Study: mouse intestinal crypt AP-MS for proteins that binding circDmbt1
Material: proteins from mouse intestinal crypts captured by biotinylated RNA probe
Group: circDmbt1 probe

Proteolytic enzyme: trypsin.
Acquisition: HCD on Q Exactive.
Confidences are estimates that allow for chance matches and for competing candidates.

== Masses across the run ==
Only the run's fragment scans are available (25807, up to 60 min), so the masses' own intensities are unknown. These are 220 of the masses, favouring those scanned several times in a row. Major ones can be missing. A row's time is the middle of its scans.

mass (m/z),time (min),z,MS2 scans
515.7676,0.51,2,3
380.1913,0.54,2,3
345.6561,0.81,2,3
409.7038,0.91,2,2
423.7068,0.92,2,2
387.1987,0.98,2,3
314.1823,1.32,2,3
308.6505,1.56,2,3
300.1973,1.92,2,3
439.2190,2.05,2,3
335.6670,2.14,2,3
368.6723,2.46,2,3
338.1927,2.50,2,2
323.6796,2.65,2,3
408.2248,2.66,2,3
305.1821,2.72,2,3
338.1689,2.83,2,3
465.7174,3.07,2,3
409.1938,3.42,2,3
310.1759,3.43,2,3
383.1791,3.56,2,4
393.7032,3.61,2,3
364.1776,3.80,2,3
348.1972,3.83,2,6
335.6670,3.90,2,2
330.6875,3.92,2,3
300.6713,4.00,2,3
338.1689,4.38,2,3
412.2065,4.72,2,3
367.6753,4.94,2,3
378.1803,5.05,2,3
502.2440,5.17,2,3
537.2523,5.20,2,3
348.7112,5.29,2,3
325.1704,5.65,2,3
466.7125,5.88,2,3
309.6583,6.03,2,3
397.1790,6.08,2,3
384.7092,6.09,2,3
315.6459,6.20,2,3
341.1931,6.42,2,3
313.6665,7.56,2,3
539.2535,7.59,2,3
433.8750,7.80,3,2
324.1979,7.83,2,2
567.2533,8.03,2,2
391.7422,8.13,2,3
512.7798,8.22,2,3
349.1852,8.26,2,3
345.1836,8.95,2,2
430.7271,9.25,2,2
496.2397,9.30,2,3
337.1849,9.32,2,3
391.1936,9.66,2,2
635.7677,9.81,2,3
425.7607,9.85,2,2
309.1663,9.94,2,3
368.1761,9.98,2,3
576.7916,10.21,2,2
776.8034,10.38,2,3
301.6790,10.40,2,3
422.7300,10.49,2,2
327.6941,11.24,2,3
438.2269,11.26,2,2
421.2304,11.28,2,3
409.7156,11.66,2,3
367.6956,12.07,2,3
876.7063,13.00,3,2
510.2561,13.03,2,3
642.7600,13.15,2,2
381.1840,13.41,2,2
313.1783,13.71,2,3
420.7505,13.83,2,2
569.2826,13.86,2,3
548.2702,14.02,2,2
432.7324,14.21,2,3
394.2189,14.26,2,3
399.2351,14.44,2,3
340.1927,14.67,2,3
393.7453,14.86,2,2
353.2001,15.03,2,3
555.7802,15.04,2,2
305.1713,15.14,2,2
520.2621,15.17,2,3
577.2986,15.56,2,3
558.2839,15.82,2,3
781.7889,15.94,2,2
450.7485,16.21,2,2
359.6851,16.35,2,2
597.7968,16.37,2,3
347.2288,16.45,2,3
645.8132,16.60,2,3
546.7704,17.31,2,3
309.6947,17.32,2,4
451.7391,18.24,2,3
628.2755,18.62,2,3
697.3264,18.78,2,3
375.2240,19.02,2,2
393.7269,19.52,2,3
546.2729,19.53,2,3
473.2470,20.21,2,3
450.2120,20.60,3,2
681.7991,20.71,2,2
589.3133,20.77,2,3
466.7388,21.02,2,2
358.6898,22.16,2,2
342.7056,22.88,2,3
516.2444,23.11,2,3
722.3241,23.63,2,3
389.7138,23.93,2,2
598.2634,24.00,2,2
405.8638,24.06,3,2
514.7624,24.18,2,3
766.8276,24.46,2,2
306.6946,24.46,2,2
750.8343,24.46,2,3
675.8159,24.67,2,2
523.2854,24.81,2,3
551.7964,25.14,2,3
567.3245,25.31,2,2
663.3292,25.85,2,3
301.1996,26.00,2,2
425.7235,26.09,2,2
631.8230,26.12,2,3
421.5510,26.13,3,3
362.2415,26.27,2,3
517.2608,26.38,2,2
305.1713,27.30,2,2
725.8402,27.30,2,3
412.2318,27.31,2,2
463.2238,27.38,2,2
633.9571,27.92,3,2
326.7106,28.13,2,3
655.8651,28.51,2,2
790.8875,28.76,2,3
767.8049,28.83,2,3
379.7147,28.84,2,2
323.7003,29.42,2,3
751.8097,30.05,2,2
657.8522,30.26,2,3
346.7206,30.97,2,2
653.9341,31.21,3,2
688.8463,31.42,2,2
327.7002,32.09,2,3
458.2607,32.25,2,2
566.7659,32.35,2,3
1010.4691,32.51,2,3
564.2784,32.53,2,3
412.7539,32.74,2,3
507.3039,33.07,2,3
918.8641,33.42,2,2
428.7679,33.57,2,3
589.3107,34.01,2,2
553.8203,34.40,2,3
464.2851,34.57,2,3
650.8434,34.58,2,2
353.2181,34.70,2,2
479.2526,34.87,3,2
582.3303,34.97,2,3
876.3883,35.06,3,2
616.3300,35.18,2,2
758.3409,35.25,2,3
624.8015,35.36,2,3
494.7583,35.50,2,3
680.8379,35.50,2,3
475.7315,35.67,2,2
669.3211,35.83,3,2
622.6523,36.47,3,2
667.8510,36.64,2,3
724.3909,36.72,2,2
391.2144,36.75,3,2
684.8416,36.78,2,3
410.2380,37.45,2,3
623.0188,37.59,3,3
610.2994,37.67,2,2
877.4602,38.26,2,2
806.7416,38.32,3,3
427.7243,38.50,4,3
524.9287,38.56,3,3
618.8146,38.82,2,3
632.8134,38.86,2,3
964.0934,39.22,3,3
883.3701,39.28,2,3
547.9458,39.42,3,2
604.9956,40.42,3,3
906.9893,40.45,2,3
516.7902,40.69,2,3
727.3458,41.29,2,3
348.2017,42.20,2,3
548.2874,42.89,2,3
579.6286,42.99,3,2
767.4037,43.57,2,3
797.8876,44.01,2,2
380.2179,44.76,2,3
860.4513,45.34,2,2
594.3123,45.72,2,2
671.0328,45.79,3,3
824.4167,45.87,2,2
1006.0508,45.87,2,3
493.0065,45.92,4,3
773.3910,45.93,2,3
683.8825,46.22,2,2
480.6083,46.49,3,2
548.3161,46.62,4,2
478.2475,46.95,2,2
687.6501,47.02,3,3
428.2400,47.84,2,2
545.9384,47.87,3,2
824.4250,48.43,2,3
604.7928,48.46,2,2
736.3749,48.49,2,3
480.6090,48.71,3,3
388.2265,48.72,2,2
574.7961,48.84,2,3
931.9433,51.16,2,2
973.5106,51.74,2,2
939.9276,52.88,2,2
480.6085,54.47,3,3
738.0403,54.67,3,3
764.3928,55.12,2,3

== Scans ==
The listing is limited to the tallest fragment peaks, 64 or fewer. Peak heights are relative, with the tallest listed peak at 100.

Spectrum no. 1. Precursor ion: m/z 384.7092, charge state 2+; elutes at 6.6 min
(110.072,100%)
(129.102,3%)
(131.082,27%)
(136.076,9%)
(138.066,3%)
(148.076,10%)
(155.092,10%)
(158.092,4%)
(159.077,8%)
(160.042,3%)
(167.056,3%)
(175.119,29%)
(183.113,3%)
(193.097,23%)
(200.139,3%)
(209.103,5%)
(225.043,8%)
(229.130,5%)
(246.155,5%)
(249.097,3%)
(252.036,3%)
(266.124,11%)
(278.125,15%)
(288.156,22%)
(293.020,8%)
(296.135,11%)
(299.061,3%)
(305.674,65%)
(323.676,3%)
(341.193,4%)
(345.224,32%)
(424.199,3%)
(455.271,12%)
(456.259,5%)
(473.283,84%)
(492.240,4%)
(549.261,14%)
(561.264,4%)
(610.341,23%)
Possible sequences:
1) SAHQVAR (99%)
Identified fragments:
110.072 → immonium H
473.283 → y4
305.674 → y5^2
345.224 → y3
175.119 → y1
131.082 → a2
610.341 → y5
278.125 → b3-H2O
455.271 → y4-H2O
266.124 → int HQ
296.135 → b3
159.077 → b2
209.103 → int AH
456.259 → y4-NH3
229.130 → y2-NH3
246.155 → y2
158.092 → y1-NH3
341.193 → y6^2
424.199 → b4

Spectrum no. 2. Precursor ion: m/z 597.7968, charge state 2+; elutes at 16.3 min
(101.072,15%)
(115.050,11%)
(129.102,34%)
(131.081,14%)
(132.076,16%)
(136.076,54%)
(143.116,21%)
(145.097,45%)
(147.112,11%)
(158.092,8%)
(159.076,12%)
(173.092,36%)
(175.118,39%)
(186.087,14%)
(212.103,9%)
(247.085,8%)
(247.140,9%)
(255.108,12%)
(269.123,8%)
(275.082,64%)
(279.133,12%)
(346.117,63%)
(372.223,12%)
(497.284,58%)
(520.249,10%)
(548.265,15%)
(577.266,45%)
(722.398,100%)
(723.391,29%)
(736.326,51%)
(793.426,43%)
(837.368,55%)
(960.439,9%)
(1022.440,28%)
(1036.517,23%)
Possible sequences:
1) SAGGEAPQPPGAR (90%)
Identified fragments:
722.398 → y7
497.284 → y5
793.426 → y8
175.118 → y1
1036.517 → y11
101.072 → immonium Q
131.081 → a2
186.087 → int AGG
159.076 → b2
255.108 → b4-H2O
158.092 → y1-NH3

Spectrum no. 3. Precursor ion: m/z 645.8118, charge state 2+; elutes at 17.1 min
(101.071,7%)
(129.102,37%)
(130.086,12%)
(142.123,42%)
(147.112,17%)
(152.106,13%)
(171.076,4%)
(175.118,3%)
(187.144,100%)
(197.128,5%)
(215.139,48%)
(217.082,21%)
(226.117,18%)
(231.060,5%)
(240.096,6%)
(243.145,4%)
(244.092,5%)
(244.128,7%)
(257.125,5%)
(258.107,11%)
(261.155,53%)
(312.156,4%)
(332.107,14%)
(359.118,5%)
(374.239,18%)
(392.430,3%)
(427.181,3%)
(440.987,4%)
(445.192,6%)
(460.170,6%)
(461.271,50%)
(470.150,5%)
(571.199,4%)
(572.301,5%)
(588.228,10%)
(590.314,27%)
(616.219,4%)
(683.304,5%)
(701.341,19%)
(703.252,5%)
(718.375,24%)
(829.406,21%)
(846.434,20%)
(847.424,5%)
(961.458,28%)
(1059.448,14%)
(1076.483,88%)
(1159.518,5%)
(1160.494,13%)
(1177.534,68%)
Possible sequences:
1) ITDDQQESLNK (99%)
Identified fragments:
187.144 → a2
1076.483 → y9
1177.534 → y10
261.155 → y2
461.271 → y4
215.139 → b2
129.102 → y1-H2O
961.458 → y8
590.314 → y5
718.375 → y6
217.082 → int TD
829.406 → y7-NH3
846.434 → y7
701.341 → y6-NH3
374.239 → y3
147.112 → y1
1059.448 → y9-NH3
332.107 → int TDD
130.086 → y1-NH3
258.107 → int QE
101.071 → immonium Q
244.128 → y2-NH3
240.096 → int QE-H2O
445.192 → b4
460.170 → int TDDQ
359.118 → int DDQ
1159.518 → y10-H2O
572.301 → y5-H2O
257.125 → int QQ
197.128 → b2-H2O
683.304 → b6-H2O
244.092 → int DQ
231.060 → int DD
243.145 → y2-H2O
312.156 → b3-H2O
427.181 → b4-H2O

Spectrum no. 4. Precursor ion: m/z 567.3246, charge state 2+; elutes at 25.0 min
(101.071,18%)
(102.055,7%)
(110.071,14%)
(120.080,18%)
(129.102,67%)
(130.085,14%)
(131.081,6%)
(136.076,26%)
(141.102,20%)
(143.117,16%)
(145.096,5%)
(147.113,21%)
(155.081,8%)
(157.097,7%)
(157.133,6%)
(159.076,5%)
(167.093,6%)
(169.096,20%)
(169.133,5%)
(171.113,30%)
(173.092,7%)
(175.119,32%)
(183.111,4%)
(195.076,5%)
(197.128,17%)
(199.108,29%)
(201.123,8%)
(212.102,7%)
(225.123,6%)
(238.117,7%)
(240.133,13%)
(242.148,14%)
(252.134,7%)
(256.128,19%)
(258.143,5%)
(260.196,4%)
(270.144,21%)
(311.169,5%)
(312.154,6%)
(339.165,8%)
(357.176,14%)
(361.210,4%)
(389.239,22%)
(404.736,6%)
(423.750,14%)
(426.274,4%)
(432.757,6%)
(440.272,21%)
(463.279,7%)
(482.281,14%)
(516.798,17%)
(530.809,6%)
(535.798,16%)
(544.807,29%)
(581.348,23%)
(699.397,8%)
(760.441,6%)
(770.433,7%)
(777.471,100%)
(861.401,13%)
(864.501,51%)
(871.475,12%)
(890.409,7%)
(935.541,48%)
Possible sequences:
1) TPASPVVH[Carbamidomethyl]IR (75%)
2) none of these (25%)
Identified fragments:
777.471 → y6
864.501 → y7
935.541 → y8
175.119 → y1
171.113 → a2
199.108 → b2
581.348 → y4
389.239 → y6^2
270.144 → b3
141.102 → int PA-CO
169.096 → int PA
256.128 → int PAS
516.798 → y9^2
197.128 → int PV
242.148 → a3
110.071 → immonium H
482.281 → y3
423.750 → y7-H2O^2
357.176 → b4
339.165 → b4-H2O
238.117 → int PAS-H2O
252.134 → b3-H2O
432.757 → y7^2
760.441 → y6-NH3
131.081 → int AS-CO
159.076 → int AS
169.133 → int PV-CO

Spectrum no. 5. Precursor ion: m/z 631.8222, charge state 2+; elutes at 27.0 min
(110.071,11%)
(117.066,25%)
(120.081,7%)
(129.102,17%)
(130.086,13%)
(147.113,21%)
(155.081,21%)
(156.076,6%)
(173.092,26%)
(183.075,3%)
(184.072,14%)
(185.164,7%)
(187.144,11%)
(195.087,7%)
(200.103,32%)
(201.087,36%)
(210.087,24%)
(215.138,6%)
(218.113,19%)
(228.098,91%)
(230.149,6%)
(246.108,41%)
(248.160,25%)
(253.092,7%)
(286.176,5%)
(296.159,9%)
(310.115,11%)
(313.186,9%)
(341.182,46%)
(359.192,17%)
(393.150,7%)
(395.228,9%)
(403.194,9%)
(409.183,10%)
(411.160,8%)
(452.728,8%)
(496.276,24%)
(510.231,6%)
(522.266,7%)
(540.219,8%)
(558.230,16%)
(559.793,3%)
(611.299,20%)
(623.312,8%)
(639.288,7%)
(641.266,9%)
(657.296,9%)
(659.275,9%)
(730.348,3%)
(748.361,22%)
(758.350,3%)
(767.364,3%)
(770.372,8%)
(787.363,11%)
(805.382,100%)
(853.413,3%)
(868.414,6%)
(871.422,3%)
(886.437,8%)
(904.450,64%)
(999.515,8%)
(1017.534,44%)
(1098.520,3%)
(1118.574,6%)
Possible sequences:
1) [Carbamidomethyl]-STLVGHDTFTK (90%)
Identified fragments:
805.382 → y7
228.098 → b2-H2O
904.450 → y8
341.182 → b3-H2O
1017.534 → y9
246.108 → b2
248.160 → y2
117.066 → a1
496.276 → y4
748.361 → y6
147.113 → y1
611.299 → y5
218.113 → a2
129.102 → y1-H2O
359.192 → b3
130.086 → y1-NH3
787.363 → y7-H2O
310.115 → int GHD
187.144 → int TL-CO
110.071 → immonium H
409.183 → int VGHD
395.228 → y3
403.194 → y7^2
411.160 → int GHDT
452.728 → y8^2
623.312 → parent-NH3^2
886.437 → y8-H2O
999.515 → y9-H2O
120.081 → immonium F
195.087 → int GH
253.092 → int HD
868.414 → b8
215.138 → int TL
230.149 → y2-H2O
1118.574 → y10
559.793 → y10^2
767.364 → b7
730.348 → y6-H2O
1098.520 → b10-H2O

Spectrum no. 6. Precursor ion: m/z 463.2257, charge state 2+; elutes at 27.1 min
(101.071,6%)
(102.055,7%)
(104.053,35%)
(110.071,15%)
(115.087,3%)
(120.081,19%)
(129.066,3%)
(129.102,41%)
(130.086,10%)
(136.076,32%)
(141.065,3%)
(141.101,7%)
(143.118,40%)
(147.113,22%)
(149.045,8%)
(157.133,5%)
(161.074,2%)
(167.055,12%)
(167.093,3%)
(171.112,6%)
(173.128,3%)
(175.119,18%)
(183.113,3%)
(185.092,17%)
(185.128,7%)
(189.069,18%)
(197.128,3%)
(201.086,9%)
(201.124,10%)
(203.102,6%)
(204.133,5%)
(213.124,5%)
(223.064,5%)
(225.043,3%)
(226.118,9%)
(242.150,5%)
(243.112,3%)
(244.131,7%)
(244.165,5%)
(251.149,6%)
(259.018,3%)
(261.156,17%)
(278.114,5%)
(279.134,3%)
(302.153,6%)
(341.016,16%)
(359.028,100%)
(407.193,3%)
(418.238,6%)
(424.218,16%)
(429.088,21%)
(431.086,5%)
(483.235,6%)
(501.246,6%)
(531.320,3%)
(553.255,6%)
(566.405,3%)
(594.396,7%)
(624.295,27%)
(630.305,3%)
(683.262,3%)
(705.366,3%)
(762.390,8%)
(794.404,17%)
Possible sequences:
1) MGIAEYNK (99%)
Identified fragments:
129.102 → y1-H2O
104.053 → immonium M
136.076 → immonium Y
624.295 → y5
147.113 → y1
189.069 → b2
794.404 → y7
261.156 → y2
424.218 → y3
130.086 → y1-NH3
244.131 → y2-NH3
102.055 → immonium E
553.255 → y4
302.153 → b3
242.150 → int GIA
407.193 → y3-NH3
161.074 → a2

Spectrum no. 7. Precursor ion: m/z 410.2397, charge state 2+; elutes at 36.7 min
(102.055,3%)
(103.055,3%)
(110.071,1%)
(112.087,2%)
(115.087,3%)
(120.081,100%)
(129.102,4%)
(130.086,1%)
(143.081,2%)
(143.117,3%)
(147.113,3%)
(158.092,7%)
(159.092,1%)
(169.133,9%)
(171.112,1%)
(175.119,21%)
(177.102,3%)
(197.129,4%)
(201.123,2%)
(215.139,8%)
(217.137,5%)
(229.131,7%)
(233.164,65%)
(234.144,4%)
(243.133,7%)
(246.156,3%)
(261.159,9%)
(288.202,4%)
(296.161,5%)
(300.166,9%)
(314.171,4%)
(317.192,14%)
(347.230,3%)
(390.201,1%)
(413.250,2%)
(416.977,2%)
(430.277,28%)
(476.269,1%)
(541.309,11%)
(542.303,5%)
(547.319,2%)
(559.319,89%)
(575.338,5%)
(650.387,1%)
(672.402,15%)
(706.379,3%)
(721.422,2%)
Possible sequences:
1) FIEIAAR (99%)
Identified fragments:
120.081 → immonium F
559.319 → y5
233.164 → a2
430.277 → y4
175.119 → y1
672.402 → y6
317.192 → y3
541.309 → y5-H2O
300.166 → y3-NH3
261.159 → b2
215.139 → int IE-CO
229.131 → y2-NH3
158.092 → y1-NH3
243.133 → int IE
296.161 → int EIA-H2O
314.171 → int EIA
246.156 → y2
115.087 → int AA-CO
102.055 → immonium E
112.087 → immonium R-NH3
143.081 → int AA
413.250 → y4-NH3
390.201 → b3

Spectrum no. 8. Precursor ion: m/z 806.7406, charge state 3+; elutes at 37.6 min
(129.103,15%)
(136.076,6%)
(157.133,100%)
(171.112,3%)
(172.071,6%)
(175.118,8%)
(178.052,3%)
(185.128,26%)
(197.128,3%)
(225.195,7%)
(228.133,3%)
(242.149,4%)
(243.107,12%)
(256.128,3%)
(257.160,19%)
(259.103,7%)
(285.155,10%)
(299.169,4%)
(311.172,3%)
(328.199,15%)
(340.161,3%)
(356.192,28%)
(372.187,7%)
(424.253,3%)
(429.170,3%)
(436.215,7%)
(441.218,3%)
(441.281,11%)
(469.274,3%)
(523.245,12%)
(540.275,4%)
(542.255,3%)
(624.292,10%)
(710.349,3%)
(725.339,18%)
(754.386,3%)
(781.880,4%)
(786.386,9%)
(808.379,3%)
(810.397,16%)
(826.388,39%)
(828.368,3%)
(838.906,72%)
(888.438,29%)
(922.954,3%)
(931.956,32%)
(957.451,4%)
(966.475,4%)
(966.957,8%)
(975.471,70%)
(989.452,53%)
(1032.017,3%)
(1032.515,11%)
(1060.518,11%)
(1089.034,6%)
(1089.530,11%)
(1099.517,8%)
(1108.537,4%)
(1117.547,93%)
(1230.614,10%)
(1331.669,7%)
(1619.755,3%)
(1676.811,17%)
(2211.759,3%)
Possible sequences:
1) AIGGGLSSVGGGSSTIKYTTTSSSSR (99%)
Identified fragments:
157.133 → a2
1117.547 → y10
838.906 → y17^2
975.471 → y20^2
989.452 → y9
826.388 → y8
931.956 → y19^2
888.438 → y18^2
356.192 → b5
185.128 → b2
725.339 → y7
1676.811 → y17
810.397 → y16^2
328.199 → a5
523.245 → y5
441.281 → a6
1089.530 → y23^2+i
1060.518 → y22^2
624.292 → y6
1230.614 → y11
285.155 → int IGGG
175.118 → y1
966.957 → y20-NH3^2
1331.669 → y12
436.215 → y4
259.103 → int GGGS
1089.034 → y23^2
172.071 → int GGG
136.076 → immonium Y
966.475 → y20-H2O^2
1108.537 → y24-H2O^2
781.880 → y15^2
242.149 → b3
299.169 → b4
228.133 → int IGG
922.954 → y19-H2O^2
1032.017 → y21^2
171.112 → int IG
808.379 → y8-H2O
469.274 → b6

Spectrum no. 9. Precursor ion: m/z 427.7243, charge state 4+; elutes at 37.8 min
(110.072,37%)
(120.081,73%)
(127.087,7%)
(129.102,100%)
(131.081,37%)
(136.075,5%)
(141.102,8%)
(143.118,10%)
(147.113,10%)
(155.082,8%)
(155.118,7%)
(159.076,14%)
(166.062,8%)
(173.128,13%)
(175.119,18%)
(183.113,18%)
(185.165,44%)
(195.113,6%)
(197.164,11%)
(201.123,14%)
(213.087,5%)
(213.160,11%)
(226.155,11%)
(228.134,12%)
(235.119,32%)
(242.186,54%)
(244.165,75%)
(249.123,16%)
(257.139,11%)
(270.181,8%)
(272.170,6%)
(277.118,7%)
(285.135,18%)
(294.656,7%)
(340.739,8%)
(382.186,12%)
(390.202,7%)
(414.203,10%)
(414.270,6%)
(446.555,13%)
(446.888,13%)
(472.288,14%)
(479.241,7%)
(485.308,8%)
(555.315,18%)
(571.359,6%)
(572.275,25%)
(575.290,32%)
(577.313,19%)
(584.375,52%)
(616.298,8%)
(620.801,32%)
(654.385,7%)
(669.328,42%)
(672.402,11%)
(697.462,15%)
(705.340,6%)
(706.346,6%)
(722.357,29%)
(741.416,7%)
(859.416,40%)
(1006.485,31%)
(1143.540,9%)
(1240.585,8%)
Possible sequences:
1) VLSAPPHFHFGQTNR (99%)
Identified fragments:
120.081 → immonium F
185.165 → a2
669.328 → y11^2
859.416 → y7
110.072 → immonium H
575.290 → y5
620.801 → y10^2
1006.485 → y8
722.357 → y6
572.275 → y9^2
175.119 → y1
446.888 → y11^3+i
446.555 → y11^3
382.186 → int PHF
213.160 → b2
414.203 → y10^3
1143.540 → y9
616.298 → int PPHFH
1240.585 → y10
479.241 → int PPHF

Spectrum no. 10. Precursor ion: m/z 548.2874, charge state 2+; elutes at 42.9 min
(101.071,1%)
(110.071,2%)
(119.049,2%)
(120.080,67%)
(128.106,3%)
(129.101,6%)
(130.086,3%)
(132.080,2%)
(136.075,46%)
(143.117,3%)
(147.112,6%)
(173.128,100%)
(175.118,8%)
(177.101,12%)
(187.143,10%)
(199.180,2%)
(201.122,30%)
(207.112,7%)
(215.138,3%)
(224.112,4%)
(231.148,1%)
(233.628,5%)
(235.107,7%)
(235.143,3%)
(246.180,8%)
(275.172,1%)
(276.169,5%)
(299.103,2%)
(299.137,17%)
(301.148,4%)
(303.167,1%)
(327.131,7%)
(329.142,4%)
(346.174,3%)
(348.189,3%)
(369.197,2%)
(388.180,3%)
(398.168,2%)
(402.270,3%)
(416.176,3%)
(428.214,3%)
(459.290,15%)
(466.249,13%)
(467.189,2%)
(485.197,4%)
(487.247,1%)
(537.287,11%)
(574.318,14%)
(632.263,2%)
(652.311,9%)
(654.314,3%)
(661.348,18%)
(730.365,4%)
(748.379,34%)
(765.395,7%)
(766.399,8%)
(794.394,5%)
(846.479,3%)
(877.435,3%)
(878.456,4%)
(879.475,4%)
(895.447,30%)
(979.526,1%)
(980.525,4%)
Possible sequences:
1) SLFSSN[Deamidated]GGVVK (99%)
Identified fragments:
173.128 → a2
120.080 → immonium F
748.379 → y8
201.122 → b2
895.447 → y9
661.348 → y7
459.290 → y5
574.318 → y6
246.180 → y2
207.112 → int FS-CO
235.107 → int FS
147.112 → y1
129.101 → y1-H2O
329.142 → int N[Deamidated]GGV
730.365 → y8-H2O
877.435 → y9-H2O
130.086 → y1-NH3
402.270 → y4
348.189 → b3

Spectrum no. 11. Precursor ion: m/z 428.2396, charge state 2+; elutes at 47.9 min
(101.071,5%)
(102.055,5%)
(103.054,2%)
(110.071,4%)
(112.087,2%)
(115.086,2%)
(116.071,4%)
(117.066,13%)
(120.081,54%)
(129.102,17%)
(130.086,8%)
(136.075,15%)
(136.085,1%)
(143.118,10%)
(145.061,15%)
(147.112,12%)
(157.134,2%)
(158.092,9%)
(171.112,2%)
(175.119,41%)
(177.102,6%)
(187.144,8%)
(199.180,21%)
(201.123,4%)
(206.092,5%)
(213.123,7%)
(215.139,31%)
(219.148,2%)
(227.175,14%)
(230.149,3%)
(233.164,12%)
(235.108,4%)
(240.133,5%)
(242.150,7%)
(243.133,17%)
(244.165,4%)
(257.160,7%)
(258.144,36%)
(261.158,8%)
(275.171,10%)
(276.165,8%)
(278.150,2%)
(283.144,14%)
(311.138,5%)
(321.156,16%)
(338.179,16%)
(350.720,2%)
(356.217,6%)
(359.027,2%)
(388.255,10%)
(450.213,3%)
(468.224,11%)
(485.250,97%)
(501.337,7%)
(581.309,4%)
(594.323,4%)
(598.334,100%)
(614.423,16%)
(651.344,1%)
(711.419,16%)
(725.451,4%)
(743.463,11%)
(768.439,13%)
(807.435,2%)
Possible sequences:
1) SGLIFYR (99%)
Identified fragments:
598.334 → y4
485.250 → y3
120.081 → immonium F
175.119 → y1
258.144 → b3
199.180 → int LI-CO
321.156 → y2-NH3
338.179 → y2
711.419 → y5
145.061 → b2
136.075 → immonium Y
283.144 → int FY-CO
227.175 → int LI
768.439 → y6
117.066 → a2
233.164 → int IF-CO
468.224 → y3-NH3
143.118 → int GL-CO
158.092 → y1-NH3
261.158 → int IF
311.138 → int FY
240.133 → b3-H2O
581.309 → y4-NH3
230.149 → a3
112.087 → immonium R-NH3
171.112 → int GL

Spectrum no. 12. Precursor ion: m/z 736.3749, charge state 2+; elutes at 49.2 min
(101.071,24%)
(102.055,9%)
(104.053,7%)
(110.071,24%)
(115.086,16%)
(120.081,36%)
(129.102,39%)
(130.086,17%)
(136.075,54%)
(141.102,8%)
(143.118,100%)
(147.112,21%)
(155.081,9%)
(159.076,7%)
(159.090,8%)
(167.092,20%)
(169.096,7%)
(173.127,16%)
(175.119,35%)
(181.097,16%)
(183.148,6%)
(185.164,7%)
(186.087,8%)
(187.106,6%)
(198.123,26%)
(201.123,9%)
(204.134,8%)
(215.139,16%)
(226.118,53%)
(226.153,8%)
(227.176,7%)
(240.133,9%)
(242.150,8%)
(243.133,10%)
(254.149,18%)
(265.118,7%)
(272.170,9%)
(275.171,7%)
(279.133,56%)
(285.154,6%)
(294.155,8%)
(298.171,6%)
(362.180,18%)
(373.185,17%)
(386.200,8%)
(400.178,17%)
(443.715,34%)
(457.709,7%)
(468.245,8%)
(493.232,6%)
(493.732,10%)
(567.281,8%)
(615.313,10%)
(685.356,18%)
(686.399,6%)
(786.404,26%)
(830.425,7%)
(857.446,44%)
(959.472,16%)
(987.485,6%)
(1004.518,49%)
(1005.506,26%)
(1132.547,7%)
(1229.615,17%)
Possible sequences:
1) ELPQFATGENLPR (90%)
Identified fragments:
1004.518 → y9
857.446 → y8
120.081 → immonium F
175.119 → y1
786.404 → y7
101.071 → immonium Q
685.356 → y6
373.185 → int PQF
1229.615 → y11
215.139 → a2
615.313 → b5
243.133 → b2
102.055 → a1
272.170 → y2
468.245 → b4
987.485 → y9-NH3

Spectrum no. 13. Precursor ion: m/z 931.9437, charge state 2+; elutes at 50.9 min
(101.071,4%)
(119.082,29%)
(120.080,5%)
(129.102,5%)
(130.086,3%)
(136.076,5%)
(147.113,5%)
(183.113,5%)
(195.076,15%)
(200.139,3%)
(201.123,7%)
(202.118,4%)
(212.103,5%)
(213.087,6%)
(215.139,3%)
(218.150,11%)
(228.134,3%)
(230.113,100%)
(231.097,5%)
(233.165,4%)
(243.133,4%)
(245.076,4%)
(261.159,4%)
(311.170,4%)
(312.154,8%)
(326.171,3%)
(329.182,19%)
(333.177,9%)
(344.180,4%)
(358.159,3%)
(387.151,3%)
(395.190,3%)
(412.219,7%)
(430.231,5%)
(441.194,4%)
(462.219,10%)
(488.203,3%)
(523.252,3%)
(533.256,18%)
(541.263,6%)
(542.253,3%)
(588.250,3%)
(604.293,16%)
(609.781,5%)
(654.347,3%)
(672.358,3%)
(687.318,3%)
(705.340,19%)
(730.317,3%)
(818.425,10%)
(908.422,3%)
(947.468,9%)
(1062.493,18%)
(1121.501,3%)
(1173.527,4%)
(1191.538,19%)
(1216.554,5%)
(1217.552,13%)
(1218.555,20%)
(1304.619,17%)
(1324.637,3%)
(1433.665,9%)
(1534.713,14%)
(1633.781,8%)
Possible sequences:
1) TQVTELEDELTAAEDAK (99%)
Identified fragments:
230.113 → b2
705.340 → y7
1191.538 → y11
329.182 → b3
533.256 → y5
1062.493 → y10
1304.619 → y12
604.293 → y6
1534.713 → y14
218.150 → y2
818.425 → y8
462.219 → y4
333.177 → y3
1433.665 → y13
947.468 → y9
312.154 → b3-NH3
1633.781 → y15
412.219 → b4-H2O
201.123 → y2-NH3
213.087 → b2-NH3
541.263 → b5-H2O
129.102 → y1-H2O
212.103 → b2-H2O
147.113 → y1
430.231 → b4
231.097 → int TE
202.118 → a2
243.133 → int EL
344.180 → int TEL
1173.527 → y11-H2O
245.076 → int ED
311.170 → b3-H2O
101.071 → immonium Q
358.159 → int LED
215.139 → int LT
654.347 → b6-H2O
200.139 → y2-H2O
326.171 → int TEL-H2O
228.134 → int QV
672.358 → b6
130.086 → y1-NH3
387.151 → int AAED

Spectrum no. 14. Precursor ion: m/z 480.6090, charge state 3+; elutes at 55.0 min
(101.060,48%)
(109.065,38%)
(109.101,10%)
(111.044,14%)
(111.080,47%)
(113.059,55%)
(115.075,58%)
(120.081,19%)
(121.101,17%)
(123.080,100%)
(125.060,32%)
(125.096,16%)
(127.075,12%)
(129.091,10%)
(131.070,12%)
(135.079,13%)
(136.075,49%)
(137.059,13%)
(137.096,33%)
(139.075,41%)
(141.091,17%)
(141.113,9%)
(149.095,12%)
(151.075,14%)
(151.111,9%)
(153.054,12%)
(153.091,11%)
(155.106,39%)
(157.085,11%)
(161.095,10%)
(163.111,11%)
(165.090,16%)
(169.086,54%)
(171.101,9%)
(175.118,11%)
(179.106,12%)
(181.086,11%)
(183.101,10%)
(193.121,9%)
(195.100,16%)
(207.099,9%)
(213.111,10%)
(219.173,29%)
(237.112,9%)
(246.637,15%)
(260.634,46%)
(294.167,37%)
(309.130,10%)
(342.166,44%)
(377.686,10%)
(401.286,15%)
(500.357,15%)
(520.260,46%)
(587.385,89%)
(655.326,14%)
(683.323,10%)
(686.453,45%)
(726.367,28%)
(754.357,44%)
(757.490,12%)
Possible sequences:
1) RHPEYAVSVLLR (99%)
Identified fragments:
587.385 → y5
136.075 → immonium Y
260.634 → b4^2
520.260 → b4
686.453 → y6
754.357 → b6
342.166 → b5^2
139.075 → b2-NH3^2
294.167 → b2
726.367 → a6
500.357 → y4
401.286 → y3
655.326 → a5
757.490 → y7
175.118 → y1
377.686 → b6^2
683.323 → b5

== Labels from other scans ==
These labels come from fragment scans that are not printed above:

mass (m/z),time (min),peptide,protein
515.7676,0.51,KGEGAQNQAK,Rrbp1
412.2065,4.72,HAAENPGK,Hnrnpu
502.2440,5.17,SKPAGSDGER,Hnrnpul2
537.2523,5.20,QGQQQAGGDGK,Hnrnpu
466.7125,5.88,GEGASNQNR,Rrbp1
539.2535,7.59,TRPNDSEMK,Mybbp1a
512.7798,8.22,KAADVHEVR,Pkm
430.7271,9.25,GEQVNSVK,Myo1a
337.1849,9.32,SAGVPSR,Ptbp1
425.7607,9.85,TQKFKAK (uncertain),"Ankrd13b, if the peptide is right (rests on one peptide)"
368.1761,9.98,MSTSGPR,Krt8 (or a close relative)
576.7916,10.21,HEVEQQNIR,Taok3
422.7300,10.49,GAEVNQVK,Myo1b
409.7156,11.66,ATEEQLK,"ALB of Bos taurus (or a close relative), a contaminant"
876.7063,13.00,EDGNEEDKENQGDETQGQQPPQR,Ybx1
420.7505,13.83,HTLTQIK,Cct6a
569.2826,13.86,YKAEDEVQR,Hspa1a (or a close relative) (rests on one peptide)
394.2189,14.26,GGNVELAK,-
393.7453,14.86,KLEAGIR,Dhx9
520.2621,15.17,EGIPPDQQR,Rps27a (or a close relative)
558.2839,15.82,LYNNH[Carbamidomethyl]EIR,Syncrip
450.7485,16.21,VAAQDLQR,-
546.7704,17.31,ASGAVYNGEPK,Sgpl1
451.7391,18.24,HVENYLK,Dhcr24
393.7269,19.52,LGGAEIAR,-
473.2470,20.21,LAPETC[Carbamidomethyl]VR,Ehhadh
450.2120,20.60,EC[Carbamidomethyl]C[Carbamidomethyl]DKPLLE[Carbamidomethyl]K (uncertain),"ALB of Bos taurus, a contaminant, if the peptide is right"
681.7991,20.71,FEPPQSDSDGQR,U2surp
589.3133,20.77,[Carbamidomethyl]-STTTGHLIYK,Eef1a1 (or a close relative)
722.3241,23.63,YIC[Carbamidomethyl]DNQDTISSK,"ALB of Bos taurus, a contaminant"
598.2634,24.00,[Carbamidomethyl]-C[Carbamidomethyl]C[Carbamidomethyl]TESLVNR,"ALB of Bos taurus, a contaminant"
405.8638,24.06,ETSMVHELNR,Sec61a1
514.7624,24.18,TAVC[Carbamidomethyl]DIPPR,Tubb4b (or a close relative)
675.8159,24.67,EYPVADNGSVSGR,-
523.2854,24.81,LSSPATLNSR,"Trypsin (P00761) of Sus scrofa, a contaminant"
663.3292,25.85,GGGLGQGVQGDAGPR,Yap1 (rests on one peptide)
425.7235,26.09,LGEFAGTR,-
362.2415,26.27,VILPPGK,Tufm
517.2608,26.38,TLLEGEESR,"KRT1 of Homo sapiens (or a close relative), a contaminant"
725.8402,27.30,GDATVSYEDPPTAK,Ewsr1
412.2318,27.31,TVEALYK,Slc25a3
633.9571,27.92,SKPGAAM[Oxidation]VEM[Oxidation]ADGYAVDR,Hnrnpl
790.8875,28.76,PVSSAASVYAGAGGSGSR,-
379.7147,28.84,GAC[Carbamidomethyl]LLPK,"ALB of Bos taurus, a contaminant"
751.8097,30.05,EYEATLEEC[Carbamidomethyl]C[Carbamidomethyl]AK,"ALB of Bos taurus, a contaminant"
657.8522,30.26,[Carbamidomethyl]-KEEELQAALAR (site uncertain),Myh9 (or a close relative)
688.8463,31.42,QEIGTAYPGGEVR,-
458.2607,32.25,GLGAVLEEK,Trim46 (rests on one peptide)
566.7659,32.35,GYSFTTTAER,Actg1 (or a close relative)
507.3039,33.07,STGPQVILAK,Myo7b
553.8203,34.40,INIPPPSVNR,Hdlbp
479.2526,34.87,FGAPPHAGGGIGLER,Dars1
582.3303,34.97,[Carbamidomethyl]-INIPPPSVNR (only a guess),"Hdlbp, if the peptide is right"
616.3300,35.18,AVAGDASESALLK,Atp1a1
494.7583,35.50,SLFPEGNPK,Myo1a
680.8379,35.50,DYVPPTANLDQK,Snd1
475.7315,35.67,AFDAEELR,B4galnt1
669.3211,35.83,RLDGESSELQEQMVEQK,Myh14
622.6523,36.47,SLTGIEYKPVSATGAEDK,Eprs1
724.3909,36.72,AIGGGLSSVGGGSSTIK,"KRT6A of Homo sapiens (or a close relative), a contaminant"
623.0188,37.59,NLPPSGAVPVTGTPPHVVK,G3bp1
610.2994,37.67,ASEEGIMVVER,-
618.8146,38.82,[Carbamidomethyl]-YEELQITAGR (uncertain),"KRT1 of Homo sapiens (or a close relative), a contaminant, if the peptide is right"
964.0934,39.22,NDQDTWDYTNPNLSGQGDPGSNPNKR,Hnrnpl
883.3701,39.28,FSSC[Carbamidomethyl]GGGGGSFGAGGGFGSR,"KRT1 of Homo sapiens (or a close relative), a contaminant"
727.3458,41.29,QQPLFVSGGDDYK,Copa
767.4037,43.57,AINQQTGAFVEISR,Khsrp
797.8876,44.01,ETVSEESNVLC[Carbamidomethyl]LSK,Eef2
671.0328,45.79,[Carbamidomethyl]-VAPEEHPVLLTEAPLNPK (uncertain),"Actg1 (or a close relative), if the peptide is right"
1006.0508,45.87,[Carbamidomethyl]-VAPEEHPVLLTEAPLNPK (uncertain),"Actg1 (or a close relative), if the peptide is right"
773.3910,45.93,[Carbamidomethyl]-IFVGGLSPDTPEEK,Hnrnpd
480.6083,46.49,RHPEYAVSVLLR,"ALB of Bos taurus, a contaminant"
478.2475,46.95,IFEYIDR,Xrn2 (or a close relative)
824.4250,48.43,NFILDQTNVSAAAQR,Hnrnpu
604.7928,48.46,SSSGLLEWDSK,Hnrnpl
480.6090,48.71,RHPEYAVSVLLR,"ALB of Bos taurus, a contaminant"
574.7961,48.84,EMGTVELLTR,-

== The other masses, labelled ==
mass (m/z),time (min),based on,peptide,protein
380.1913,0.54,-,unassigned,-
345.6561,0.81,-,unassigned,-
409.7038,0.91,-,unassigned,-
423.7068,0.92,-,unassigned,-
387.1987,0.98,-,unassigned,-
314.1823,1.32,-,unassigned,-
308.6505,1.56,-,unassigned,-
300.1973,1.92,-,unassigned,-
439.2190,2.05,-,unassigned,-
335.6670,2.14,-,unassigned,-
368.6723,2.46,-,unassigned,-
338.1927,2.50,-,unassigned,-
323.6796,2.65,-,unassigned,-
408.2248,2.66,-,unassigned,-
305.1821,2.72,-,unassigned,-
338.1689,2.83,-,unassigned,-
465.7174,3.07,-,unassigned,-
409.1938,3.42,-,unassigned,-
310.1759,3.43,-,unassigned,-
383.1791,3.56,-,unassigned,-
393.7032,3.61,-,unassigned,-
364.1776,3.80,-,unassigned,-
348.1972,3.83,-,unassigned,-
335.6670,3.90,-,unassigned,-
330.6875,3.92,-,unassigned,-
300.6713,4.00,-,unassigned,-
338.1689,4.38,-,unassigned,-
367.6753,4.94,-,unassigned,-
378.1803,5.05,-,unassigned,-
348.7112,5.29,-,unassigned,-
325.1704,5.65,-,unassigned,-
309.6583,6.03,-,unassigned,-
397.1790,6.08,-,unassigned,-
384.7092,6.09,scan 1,SAHQVAR,Pkm
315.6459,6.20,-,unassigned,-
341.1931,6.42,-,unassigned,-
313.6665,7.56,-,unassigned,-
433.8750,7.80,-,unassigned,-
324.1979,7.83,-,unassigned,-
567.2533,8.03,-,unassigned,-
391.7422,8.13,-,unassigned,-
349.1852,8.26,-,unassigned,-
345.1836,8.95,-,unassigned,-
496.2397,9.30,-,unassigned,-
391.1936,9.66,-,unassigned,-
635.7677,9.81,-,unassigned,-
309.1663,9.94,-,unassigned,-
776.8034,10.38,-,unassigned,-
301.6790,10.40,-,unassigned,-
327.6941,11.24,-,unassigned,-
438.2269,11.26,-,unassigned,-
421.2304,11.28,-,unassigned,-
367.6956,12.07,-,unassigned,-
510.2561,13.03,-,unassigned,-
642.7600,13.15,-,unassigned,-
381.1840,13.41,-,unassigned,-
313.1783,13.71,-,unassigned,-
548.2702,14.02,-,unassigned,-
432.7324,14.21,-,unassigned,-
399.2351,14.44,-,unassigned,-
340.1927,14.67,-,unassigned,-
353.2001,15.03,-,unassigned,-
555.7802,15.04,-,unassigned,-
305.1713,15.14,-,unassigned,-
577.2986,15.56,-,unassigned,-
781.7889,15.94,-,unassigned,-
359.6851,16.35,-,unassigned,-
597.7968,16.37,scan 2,SAGGEAPQPPGAR,Nfxl1
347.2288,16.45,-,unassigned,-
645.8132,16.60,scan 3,ITDDQQESLNK,Ssb
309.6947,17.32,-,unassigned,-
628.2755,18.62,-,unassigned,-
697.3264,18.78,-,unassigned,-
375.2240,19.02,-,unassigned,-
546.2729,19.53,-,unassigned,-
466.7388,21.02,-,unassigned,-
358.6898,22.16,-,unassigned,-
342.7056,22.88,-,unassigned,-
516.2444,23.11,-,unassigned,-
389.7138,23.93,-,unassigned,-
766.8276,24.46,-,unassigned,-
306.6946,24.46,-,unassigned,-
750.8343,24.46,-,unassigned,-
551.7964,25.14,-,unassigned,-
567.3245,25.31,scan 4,TPASPVVH[Carbamidomethyl]IR (uncertain),"Hnrnpl, if the peptide is right"
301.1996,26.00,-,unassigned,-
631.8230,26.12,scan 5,[Carbamidomethyl]-STLVGHDTFTK,"Streptavidin (P22629) of Streptomyces avidinii, a contaminant"
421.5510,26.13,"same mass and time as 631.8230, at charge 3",[Carbamidomethyl]-STLVGHDTFTK,"Streptavidin (P22629) of Streptomyces avidinii, a contaminant"
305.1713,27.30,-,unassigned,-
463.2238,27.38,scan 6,MGIAEYNK,Iars1
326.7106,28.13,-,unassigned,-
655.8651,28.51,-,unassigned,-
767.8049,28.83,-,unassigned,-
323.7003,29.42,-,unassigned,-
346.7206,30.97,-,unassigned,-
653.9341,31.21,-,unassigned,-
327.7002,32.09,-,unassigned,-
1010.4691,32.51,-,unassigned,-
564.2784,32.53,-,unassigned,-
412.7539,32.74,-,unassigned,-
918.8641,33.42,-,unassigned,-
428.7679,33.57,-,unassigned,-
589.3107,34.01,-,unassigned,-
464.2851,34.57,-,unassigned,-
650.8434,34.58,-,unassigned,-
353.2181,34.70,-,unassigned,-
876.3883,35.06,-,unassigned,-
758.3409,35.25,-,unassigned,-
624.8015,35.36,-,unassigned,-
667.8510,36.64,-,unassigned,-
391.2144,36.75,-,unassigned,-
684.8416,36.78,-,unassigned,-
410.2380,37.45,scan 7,FIEIAAR,Hnrnpu
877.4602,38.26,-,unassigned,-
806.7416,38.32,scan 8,AIGGGLSSVGGGSSTIKYTTTSSSSR,"KRT6A of Homo sapiens (or a close relative), a contaminant"
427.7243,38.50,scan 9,VLSAPPHFHFGQTNR,Eef1g
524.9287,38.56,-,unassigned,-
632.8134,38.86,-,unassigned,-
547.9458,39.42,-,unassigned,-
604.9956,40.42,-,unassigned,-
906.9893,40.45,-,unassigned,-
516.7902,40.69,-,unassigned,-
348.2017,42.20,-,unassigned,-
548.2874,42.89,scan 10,SLFSSN[Deamidated]GGVVK,Ptbp1
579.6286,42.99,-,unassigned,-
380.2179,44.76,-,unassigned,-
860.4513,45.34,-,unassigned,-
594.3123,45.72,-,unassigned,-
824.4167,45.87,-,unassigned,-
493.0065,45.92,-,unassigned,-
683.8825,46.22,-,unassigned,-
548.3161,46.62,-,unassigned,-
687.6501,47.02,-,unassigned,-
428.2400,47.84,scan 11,SGLIFYR,Shmt2
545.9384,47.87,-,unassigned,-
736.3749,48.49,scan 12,ELPQFATGENLPR,Api5
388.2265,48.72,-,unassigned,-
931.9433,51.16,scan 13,TQVTELEDELTAAEDAK,Myh14
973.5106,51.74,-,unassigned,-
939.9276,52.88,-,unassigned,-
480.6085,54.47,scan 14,RHPEYAVSVLLR,"ALB of Bos taurus, a contaminant"
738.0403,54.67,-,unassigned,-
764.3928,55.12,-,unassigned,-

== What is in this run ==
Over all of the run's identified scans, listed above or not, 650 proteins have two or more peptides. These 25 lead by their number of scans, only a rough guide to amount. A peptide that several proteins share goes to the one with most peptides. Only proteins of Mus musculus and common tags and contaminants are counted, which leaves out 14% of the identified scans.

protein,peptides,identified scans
"Myosin-9 (Myh9, Q8VDD5)",116,206
"Albumin (ALB, P02769, Bos taurus), a common contaminant",60,173
"Keratin, type II cytoskeletal 1 (KRT1, P04264, Homo sapiens), a common contaminant",58,119
"Leucine-rich PPR motif-containing protein, mitochondrial (Lrpprc, Q6PB66)",71,112
"Myosin-14 (Myh14, Q6URW6)",81,111
"Heterogeneous nuclear ribonucleoprotein U (Hnrnpu, Q8VEK3)",43,98
"Bifunctional glutamate/proline--tRNA ligase (Eprs1, Q8CGC7)",59,97
"Ribosome-binding protein 1 (Rrbp1, Q99PL5)",50,88
"Actin, cytoplasmic 2 (Actg1, P63260)",27,79
"Vigilin (Hdlbp, Q8VDJ3)",42,71
"Unconventional myosin-VIIb (Myo7b, Q99MZ6)",57,69
"Sodium/potassium-transporting ATPase subunit alpha-1 (Atp1a1, Q8VDN2)",40,69
"Keratin, type I cytoskeletal 9 (KRT9, P35527, Homo sapiens), a common contaminant",32,65
"Keratin, type I cytoskeletal 10 (KRT10, P13645, Homo sapiens), a common contaminant",41,62
"Elongation factor 1-alpha 1 (Eef1a1, P10126)",27,62
"Trypsin (P00761, Sus scrofa), a common contaminant",23,61
"Heterogeneous nuclear ribonucleoprotein L (Hnrnpl, Q8R081)",23,60
"Nucleolin (Ncl, P09405)",37,59
"Heterogeneous nuclear ribonucleoprotein M (Hnrnpm, Q9D0E1)",38,53
"Probable ATP-dependent RNA helicase DDX5 (Ddx5, Q61656)",34,53
"Heterogeneous nuclear ribonucleoprotein K (Hnrnpk, P61979)",19,52
"Peroxisomal bifunctional enzyme (Ehhadh, Q9DBM2)",38,51
"Heterogeneous nuclear ribonucleoprotein U-like protein 2 (Hnrnpul2, Q00PI9)",29,48
"Pyruvate kinase PKM (Pkm, P52480)",27,48
"Keratin, type II cytoskeletal 2 epidermal (KRT2, P35908, Homo sapiens), a common contaminant",33,47